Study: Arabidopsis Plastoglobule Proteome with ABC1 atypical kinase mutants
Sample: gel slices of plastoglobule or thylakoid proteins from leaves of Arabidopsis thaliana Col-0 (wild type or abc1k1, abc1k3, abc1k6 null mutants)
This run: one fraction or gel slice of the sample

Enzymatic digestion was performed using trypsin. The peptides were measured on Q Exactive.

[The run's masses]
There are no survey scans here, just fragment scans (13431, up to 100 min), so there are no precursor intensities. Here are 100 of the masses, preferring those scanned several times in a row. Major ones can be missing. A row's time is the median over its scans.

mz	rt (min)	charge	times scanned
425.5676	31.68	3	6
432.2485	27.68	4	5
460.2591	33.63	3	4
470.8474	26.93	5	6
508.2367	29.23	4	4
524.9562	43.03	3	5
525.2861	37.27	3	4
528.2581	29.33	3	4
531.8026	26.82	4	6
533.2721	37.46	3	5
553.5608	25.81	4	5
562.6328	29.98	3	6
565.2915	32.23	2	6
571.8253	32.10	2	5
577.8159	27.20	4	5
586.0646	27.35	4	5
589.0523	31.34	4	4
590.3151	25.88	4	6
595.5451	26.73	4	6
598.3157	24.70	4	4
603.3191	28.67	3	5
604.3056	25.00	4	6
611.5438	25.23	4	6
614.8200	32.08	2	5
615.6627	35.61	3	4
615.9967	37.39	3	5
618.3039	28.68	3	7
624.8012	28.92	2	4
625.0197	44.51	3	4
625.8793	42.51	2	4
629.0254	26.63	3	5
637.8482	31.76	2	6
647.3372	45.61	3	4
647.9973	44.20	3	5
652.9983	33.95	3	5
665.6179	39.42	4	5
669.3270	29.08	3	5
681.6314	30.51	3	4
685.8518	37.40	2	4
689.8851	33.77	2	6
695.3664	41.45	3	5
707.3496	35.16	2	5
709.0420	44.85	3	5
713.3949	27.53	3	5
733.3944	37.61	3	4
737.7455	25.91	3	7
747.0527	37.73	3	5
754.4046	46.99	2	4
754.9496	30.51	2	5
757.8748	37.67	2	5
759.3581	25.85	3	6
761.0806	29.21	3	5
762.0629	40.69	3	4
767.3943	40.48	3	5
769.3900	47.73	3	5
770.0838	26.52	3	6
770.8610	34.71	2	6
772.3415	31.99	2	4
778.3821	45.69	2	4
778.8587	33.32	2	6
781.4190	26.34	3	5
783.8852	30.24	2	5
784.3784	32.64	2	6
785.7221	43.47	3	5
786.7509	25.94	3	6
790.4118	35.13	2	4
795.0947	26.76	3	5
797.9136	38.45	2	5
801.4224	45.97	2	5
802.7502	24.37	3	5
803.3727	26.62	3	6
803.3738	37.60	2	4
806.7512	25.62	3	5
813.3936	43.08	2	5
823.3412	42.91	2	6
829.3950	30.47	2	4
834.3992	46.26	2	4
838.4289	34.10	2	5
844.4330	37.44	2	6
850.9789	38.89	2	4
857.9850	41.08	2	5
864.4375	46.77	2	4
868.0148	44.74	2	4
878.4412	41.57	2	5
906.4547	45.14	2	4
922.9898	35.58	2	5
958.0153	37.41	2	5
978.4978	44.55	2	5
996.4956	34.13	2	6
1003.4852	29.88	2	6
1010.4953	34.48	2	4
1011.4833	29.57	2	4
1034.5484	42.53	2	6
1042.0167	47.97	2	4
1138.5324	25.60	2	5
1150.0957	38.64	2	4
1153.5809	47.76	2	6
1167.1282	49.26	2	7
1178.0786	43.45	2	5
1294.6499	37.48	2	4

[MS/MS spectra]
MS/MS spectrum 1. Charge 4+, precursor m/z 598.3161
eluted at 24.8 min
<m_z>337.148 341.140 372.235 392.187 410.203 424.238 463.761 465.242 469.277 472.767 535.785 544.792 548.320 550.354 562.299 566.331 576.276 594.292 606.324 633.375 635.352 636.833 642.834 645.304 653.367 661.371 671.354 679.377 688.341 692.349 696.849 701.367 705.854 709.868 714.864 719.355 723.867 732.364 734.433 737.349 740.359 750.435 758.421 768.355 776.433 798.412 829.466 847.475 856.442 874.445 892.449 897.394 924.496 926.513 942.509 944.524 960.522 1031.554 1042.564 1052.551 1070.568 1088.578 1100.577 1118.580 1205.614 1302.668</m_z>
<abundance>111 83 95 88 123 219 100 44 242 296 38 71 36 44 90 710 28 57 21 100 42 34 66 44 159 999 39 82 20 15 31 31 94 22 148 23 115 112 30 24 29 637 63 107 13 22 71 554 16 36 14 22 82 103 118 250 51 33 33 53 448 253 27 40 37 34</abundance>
Marked peaks:
469.277	y4
566.331	y5 +P
653.367	y6 +S
847.475	y8 +PP
424.238	y8^2
944.524	y9 +P
472.767	y9^2
1031.554	y10 +S
1118.580	y11 +S
1205.614	y12 +S
1302.668	y13 +P
856.442	y17^2
679.377	b6
776.433	b7 +P
960.522	b9 +PS
1088.578	b10 +Q
544.792	b10^2
636.833	b12^2 +PS
723.867	b14^2 +SS
635.352	y6-18
829.466	y8-18
926.513	y9-18
463.761	y9-18^2
1100.577	y11-18
642.834	y13-18^2
337.148	b3-18
465.242	b4-18
562.299	b5-18
661.371	b6-18
758.421	b7-18
942.509	b9-18
1070.568	b10-18
535.785	b10-18^2
671.354	b13-18^2
714.864	b14-18^2
410.203	int. PPSQ
594.292	int. PPSQPS
606.324	int. PVPPSQ
Plausible peptides:
- EPQKPVPPSQPSSSPPPSPPPQK [99%]

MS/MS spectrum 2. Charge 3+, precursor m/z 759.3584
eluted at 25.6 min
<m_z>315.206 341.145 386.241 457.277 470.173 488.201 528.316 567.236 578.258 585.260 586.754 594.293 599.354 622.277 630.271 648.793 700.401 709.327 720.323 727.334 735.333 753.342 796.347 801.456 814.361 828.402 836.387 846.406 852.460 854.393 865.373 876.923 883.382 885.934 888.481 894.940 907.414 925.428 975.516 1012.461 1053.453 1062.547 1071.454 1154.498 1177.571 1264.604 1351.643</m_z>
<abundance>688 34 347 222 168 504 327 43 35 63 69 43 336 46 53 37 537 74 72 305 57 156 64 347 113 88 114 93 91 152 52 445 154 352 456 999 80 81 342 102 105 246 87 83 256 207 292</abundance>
Marked peaks:
315.206	y3 +PAK
386.241	y4 +A
457.277	y5 +A
528.316	y6 +A
599.354	y7 +A
700.401	y8 +T
801.456	y9 +T
888.481	y10 +S
975.516	y11 +S
1062.547	y12 +S
1177.571	y13 +D
1264.604	y14 +S
1351.643	y15 +S
846.406	y19^2
894.940	y20^2 +P
488.201	b5
585.260	b6 +P
753.342	b8 +PA
854.393	b9 +T
925.428	b10 +A
1012.461	b11 +S
885.934	y20-18^2
567.236	b6-18
735.333	b8-18
836.387	b9-18
907.414	b10-18
Plausible peptides:
- AAEDTPPATASSDSSSTTAAAAPAK [99%]

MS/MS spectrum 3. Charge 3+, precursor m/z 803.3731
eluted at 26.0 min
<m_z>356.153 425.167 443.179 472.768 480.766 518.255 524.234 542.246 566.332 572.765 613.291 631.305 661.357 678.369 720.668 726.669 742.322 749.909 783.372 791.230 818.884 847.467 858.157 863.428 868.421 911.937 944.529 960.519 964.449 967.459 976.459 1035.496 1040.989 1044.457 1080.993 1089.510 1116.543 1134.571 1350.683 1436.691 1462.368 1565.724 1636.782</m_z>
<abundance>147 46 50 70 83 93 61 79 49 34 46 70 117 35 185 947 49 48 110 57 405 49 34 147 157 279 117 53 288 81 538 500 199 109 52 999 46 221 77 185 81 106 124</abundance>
Marked peaks:
863.428	y7
964.449	y8 +T
1035.496	y9 +A
518.255	y9^2
1134.571	y10 +V
1436.691	y13 +SSQ
1565.724	y14 +E
783.372	y14^2
1636.782	y15 +A
818.884	y15^2
868.421	y16^2 +V
911.937	y17^2 +S
976.459	y18^2 +E
1040.989	y19^2 +E
1089.510	y20^2 +P
1116.543	y10-18
967.459	y18-18^2
1080.993	y20-17^2
443.179	int. PEES
542.246	int. PEESV
Plausible peptides:
- TEPEESVAESSQVATSNKEEEK [99%]

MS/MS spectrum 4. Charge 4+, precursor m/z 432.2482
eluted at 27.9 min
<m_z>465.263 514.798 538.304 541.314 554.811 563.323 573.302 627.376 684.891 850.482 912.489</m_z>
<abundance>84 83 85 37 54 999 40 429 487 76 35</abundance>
Marked peaks:
573.302	y5
465.263	y8^2 +TVR
514.798	y9^2 +V
563.323	y10^2 +P
627.376	y11^2 +K
684.891	y12^2 +D
538.304	y14^3 +FP
912.489	y8-17
554.811	y10-17^2
Plausible peptides:
- IFPDKPVTVRPAETR [99%]

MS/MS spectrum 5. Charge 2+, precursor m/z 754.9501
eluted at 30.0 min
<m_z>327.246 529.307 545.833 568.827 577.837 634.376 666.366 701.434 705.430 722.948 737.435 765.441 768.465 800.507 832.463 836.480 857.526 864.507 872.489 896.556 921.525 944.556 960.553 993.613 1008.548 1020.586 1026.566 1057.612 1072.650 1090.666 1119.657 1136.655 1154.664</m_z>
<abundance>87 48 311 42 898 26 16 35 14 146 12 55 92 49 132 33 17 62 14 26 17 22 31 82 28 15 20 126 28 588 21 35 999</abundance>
Marked peaks:
832.463	y8
960.553	y9 +K
1057.612	y10 +P
529.307	y10^2
1154.664	y11 +P
577.837	y11^2
634.376	y12^2 +I
921.525	b9
1020.586	b10 +V
1119.657	b11 +V
768.465	y8-64
896.556	y9-64
993.613	y10-64
1090.666	y11-64
1136.655	y11-18
545.833	y11-64^2
568.827	y11-18^2
857.526	b9-64
722.948	prec-64^2
666.366	int. PPKPM(ox)V
Plausible peptides:
- AGLIPPKPM(ox)VVVGSK [99%]

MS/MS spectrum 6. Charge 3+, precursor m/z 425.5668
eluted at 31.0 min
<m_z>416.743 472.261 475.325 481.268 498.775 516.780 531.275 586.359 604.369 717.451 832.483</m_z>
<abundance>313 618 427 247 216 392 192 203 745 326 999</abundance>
Marked peaks:
475.325	y4
604.369	y5 +E
717.451	y6 +I
832.483	y7 +D
416.743	y7^2
481.268	y8^2 +E
516.780	y9^2 +A
586.359	y5-18
472.261	y8-18^2
Plausible peptides:
- ELAEDIESLKK [99%]

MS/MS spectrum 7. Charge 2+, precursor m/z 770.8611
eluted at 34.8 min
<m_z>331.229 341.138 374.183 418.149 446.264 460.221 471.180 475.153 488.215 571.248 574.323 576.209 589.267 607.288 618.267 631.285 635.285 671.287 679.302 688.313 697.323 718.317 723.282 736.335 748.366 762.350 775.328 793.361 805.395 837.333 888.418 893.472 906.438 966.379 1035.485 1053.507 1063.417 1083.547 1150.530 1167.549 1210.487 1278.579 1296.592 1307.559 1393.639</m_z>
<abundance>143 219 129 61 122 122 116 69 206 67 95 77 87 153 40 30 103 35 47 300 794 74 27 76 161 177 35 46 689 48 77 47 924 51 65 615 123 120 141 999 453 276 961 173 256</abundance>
Marked peaks:
331.229	y3 +LAK
446.264	y4 +D
574.323	y5 +Q
748.366	y6 +C(pam)
805.395	y7 +G
906.438	y8 +T
1053.507	y9 +F
1167.549	y10 +N
1296.592	y11 +E
1393.639	y12 +P
697.323	y12^2
488.215	b4
635.285	b5 +F
736.335	b6 +T
793.361	b7 +G
1210.487	b10 +C(pam)QD
888.418	y8-18
1035.485	y9-18
1150.530	y10-17
1278.579	y11-18
688.313	y12-18^2
471.180	b4-17
618.267	b5-17
718.317	b6-18
775.328	b7-18
460.221	a4
607.288	a5
762.350	prec-17^2
589.267	int. PENFT
Plausible peptides:
- FPENFTGC(pam)QDLAK [90%]

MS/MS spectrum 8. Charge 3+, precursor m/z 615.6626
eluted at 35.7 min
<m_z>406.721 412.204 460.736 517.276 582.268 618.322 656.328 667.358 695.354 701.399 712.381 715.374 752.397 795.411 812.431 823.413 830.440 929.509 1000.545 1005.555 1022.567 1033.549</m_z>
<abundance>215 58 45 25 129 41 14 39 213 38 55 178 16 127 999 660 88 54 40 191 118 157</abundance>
Marked peaks:
517.276	y5
618.322	y6 +T
715.374	y7 +P
812.431	y8 +P
406.721	y8^2
1022.567	y10 +PL
582.268	b4
695.354	b5 +L
823.413	b6 +Q
460.736	b7^2 +P
1033.549	b8 +L
667.358	a5
1005.555	a8
Plausible peptides:
- DRFYLQPLPPTEAAAR [99%]

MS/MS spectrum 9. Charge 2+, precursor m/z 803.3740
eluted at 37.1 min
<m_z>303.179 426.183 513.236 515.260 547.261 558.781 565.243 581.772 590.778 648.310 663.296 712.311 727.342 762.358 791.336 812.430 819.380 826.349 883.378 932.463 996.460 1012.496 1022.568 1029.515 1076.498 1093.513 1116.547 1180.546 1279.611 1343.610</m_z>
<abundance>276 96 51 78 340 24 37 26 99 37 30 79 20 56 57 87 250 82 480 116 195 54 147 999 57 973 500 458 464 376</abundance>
Marked peaks:
303.179	y2 +QR
565.243	y4 +M(ox)D
712.311	y5 +F
826.349	y6 +N
883.378	y7 +G
996.460	y8 +L
1093.513	y9 +P
547.261	y9^2
1180.546	y10 +S
590.778	y10^2
1343.610	y11 +Y
513.236	b4
648.310	y5-64
762.358	y6-64
819.380	y7-64
932.463	y8-64
1029.515	y9-64
515.260	y9-64^2
1116.547	y10-64
558.781	y10-64^2
581.772	y10-18^2
1279.611	y11-64
Plausible peptides:
- VYYSPLGNFM(ox)DQR [99%]

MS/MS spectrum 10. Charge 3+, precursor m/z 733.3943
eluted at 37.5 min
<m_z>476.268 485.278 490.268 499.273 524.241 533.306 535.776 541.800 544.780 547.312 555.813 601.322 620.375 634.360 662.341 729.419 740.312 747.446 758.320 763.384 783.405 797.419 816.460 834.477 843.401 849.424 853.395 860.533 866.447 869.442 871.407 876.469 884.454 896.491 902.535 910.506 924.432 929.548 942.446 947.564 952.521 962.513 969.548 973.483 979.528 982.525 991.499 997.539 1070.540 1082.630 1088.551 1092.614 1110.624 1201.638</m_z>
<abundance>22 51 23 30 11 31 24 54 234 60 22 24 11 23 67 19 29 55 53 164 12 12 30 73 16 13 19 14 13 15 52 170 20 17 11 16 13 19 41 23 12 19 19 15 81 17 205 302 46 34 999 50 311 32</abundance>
Marked peaks:
547.312	y5
662.341	y6 +D
763.384	y7 +T
876.469	y8 +L
991.499	y9 +D
1088.551	y10 +P
544.780	y10^2
1201.638	y11 +L
601.322	y11^2
533.306	b4
634.360	b5 +T
747.446	b6 +L
834.477	b7 +S
997.539	b8 +Y
499.273	b8^2
1110.624	b9 +L
555.813	b9^2
973.483	y9-18
1070.540	y10-18
535.776	y10-18^2
816.460	b7-18
979.528	b8-18
490.268	b8-18^2
1092.614	b9-18
969.548	a8
1082.630	a9
Plausible peptides:
- KKFETLSYLPDLTDSELAK [99%]

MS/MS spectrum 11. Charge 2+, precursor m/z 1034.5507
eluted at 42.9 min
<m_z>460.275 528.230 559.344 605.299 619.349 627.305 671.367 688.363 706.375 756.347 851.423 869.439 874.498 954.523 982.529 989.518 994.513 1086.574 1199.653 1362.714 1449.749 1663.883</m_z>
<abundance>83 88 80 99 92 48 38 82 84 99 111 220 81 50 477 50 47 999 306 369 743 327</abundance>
Marked peaks:
460.275	y4
559.344	y5 +V
874.498	y8 +LSD
989.518	y9 +D
1086.574	y10 +P
1199.653	y11 +L
1362.714	y12 +Y
1449.749	y13 +S
1663.883	y15 +TL
619.349	b5
706.375	b6 +S
869.439	b7 +Y
982.529	b8 +L
688.363	b6-18
851.423	b7-18
528.230	int. PDLSD
Plausible peptides:
- KFETLSYLPDLSDVELAK [99%]

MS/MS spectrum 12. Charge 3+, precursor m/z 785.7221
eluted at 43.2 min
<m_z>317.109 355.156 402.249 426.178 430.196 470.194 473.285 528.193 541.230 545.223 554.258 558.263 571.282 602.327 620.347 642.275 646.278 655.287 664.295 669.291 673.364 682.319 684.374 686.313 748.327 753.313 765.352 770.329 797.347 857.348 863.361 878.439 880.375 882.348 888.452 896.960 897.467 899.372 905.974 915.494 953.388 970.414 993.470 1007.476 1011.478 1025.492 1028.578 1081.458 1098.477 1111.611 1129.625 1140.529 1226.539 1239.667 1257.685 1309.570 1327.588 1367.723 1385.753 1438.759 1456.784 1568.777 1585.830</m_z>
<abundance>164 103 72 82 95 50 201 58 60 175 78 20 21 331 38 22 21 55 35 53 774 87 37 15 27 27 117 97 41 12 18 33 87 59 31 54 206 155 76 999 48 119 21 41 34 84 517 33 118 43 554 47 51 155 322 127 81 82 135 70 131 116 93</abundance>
Marked peaks:
402.249	y3 +NLR
473.285	y4 +A
602.327	y5 +E
673.364	y6 +A
915.494	y8 +EI
1028.578	y9 +L
1129.625	y10 +T
1257.685	y11 +Q
1385.753	y12 +Q
1456.784	y13 +A
1585.830	y14 +E
905.974	y16^2 +PQ
317.109	b3 +NSD
430.196	b4 +I
545.223	b5 +D
642.275	b6 +P
770.329	b7 +Q
899.372	b8 +E
970.414	b9 +A
1098.477	b10 +Q
1226.539	b11 +Q
1327.588	b12 +T
1111.611	y10-18
1239.667	y11-18
620.347	y11-18^2
1367.723	y12-18
684.374	y12-18^2
1438.759	y13-18
896.960	y16-18^2
528.193	b5-17
753.313	b7-17
882.348	b8-17
953.388	b9-17
1081.458	b10-17
1309.570	b12-18
554.258	int. PQEAQ
682.319	int. PQEAQQ
Plausible peptides:
- NSDIDPQEAQQTLEIAEANLR [99%]

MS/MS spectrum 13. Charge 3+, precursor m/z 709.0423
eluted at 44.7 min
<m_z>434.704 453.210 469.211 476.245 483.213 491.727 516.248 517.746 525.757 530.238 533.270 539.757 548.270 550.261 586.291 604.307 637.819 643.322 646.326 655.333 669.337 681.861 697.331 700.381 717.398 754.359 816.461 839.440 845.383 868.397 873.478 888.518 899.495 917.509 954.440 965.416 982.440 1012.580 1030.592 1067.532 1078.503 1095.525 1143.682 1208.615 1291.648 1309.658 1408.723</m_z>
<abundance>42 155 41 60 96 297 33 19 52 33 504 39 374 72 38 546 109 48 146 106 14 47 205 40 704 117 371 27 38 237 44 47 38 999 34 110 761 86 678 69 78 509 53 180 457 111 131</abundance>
Marked peaks:
476.245	y4
533.270	y5 +G
604.307	y6 +A
717.398	y7 +I
816.461	y8 +V
917.509	y9 +T
1030.592	y10 +L
1143.682	y11 +L
453.210	b4
550.261	b5 +P
697.331	b6 +F
754.359	b7 +G
868.397	b8 +N
434.704	b8^2
982.440	b9 +N
491.727	b9^2
1095.525	b10 +L
548.270	b10^2
1208.615	b11 +L
1309.658	b12 +T
655.333	b12^2
1408.723	b13 +V
516.248	y5-17
586.291	y6-18
899.495	y9-18
1012.580	y10-18
965.416	b9-17
483.213	b9-17^2
1078.503	b10-17
539.757	b10-17^2
1291.648	b12-18
646.326	b12-18^2
669.337	a6
954.440	a9
1067.532	a10
530.238	int. PFGNN
643.322	int. PFGNNL
Plausible peptides:
- HLSDPFGNNLLTVIAGTAER [99%]

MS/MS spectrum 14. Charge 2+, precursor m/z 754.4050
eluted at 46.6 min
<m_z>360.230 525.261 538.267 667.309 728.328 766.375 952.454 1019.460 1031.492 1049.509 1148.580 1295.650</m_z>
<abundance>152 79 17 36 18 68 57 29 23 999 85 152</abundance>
Marked peaks:
538.267	y4
667.309	y5 +E
766.375	y6 +V
952.454	y7 +W
1049.509	y8 +P
525.261	y8^2
1148.580	y9 +V
1295.650	y10 +F
360.230	b3 +VLF
1031.492	y8-18
728.328	int. PWVETD
Plausible peptides:
- VLFVPWVETDFR [99%]

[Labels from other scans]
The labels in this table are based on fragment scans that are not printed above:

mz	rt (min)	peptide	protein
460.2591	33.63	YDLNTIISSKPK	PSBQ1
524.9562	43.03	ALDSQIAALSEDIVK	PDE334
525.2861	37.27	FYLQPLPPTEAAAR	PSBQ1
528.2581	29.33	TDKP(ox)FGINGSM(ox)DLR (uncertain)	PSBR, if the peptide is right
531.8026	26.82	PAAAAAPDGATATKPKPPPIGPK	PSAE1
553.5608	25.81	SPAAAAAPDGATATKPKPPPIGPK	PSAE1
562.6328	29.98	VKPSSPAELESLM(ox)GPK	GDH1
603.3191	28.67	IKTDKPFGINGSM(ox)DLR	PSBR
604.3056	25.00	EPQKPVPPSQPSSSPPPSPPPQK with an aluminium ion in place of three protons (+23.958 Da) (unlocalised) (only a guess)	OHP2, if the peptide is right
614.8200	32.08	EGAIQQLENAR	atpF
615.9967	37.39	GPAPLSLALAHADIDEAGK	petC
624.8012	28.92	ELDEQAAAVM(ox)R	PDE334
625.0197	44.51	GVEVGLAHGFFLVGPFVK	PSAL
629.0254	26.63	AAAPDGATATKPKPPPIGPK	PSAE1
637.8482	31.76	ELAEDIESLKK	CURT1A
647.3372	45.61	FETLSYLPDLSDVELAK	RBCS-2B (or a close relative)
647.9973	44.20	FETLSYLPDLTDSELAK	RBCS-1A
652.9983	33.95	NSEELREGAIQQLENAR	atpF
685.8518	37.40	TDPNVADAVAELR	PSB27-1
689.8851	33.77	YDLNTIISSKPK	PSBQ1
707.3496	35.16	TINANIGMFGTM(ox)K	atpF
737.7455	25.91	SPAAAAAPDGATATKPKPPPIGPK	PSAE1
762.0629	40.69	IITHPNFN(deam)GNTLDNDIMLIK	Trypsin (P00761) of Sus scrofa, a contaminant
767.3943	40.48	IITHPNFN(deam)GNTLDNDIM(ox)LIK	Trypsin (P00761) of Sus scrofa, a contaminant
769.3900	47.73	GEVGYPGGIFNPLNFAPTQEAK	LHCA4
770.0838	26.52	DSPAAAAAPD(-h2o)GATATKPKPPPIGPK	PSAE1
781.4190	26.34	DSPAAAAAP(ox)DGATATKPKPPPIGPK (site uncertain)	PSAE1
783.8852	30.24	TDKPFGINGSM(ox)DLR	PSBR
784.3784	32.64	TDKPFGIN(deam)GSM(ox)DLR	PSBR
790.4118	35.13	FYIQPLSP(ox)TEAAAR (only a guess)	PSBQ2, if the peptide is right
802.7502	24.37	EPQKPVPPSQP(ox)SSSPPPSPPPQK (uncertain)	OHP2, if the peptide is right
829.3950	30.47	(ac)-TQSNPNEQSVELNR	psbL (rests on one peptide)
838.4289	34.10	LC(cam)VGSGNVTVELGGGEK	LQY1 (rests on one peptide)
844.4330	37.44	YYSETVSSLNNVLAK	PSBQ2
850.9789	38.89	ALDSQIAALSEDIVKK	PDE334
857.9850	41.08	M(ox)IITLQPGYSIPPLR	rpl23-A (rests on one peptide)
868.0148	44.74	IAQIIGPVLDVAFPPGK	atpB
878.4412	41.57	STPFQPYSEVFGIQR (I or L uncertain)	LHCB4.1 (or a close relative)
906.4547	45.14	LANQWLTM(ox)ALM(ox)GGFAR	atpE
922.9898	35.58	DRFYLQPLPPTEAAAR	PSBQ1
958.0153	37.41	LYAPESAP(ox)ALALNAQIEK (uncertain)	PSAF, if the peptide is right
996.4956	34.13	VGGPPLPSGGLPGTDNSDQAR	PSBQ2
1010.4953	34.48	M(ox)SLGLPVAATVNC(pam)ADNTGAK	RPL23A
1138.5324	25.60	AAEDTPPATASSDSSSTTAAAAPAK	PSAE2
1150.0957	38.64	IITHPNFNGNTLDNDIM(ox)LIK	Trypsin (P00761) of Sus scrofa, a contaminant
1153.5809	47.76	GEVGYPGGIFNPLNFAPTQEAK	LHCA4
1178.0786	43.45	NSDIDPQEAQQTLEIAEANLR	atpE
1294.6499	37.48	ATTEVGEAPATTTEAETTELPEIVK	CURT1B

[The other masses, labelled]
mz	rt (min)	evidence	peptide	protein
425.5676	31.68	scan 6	ELAEDIESLKK	CURT1A
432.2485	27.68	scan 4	IFPDKPVTVRPAETR	rpl16
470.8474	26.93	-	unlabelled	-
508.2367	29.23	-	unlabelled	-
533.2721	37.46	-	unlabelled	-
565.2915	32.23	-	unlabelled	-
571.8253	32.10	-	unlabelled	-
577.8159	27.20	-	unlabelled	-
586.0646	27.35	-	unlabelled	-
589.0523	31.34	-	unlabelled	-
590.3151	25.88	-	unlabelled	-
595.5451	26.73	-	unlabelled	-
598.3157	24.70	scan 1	EPQKPVPPSQPSSSPPPSPPPQK	OHP2
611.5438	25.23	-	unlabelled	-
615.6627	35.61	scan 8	DRFYLQPLPPTEAAAR	PSBQ1
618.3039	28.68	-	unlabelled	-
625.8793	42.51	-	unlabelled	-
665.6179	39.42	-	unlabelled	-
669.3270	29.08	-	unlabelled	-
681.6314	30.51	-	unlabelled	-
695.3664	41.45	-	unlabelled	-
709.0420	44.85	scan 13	HLSDPFGNNLLTVIAGTAER	LHCB5
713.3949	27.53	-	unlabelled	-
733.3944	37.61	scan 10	KKFETLSYLPDLTDSELAK	RBCS-1A
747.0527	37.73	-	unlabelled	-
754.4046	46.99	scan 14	VLFVPWVETDFR	petC
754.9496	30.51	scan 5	AGLIPPKPM(ox)VVVGSK	RPS16-1
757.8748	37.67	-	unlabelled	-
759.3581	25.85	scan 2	AAEDTPPATASSDSSSTTAAAAPAK	PSAE2
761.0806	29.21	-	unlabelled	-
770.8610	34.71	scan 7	FPENFTGC(pam)QDLAK	PSAN
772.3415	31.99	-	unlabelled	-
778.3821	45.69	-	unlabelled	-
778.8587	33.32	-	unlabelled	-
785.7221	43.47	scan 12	NSDIDPQEAQQTLEIAEANLR	atpE
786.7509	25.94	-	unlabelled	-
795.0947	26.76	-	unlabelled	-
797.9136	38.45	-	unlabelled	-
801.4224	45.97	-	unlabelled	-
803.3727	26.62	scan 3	TEPEESVAESSQVATSNKEEEK	TATA
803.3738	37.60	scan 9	VYYSPLGNFM(ox)DQR	PDE334
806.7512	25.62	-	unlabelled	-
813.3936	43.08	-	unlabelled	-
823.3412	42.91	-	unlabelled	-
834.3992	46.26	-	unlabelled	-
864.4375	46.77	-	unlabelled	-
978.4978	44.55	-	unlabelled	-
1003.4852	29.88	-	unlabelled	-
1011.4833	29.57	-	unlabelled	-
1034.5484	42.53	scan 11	KFETLSYLPDLSDVELAK	RBCS-2B (or a close relative)
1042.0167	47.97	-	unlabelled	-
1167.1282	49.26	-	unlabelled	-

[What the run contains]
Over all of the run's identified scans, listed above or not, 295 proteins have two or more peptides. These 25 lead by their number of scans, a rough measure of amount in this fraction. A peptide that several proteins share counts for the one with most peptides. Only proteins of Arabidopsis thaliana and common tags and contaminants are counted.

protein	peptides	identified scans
Trypsin (P00761, Sus scrofa), a common contaminant	17	309
Oxygen-evolving enhancer protein 3-1, chloroplastic (PSBQ1, Q9XFT3)	29	260
Photosystem I reaction center subunit IV A, chloroplastic (PSAE1, Q9S831)	28	223
Ribulose bisphosphate carboxylase small subunit 2B, chloroplastic (RBCS-2B, P10797) (or a close relative)	18	162
Photosystem II 10 kDa polypeptide, chloroplastic (PSBR, P27202)	8	146
Cytochrome b559 subunit alpha (psbE, P56779)	7	142
Oxygen-evolving enhancer protein 3-2, chloroplastic (PSBQ2, Q41932)	23	120
Photosystem I reaction center subunit III, chloroplastic (PSAF, Q9SHE8)	19	105
AT4g32260/F10M6_100 (PDE334, Q42139)	14	96
ATP synthase epsilon chain, chloroplastic (atpE, P09468)	22	88
Ribulose bisphosphate carboxylase small subunit 1A, chloroplastic (RBCS-1A, P10795)	12	81
ATP synthase subunit b, chloroplastic (atpF, P56759)	17	70
Plastocyanin major isoform, chloroplastic (DRT112, P42699)	9	55
Photosystem I reaction center subunit XI, chloroplastic (PSAL, Q9SUI4)	8	47
Chlorophyll a-b binding protein CP26, chloroplastic (LHCB5, Q9XF89)	15	42
Ribulose bisphosphate carboxylase small subunit 1B, chloroplastic (RBCS-1B, P10796)	6	42
Protein CURVATURE THYLAKOID 1A, chloroplastic (CURT1A, O04616)	9	39
Light-harvesting complex-like protein OHP2, chloroplastic (OHP2, Q9FEC1)	3	39
Cytochrome b6-f complex iron-sulfur subunit, chloroplastic (petC, Q9ZR03)	12	38
Photosystem I reaction center subunit IV B, chloroplastic (PSAE2, Q9S714)	9	36
Photosystem I reaction center subunit II-1, chloroplastic (psaD1, Q9S7H1) (or a close relative)	7	31
Photosystem I reaction center subunit N, chloroplastic (PSAN, P49107)	10	27
Chlorophyll a-b binding protein 4, chloroplastic (LHCA4, P27521)	8	27
Peroxiredoxin Q, chloroplastic (PRXQ, Q9LU86)	11	25
Glycine cleavage system H protein 1, mitochondrial (GDH1, P25855)	5	24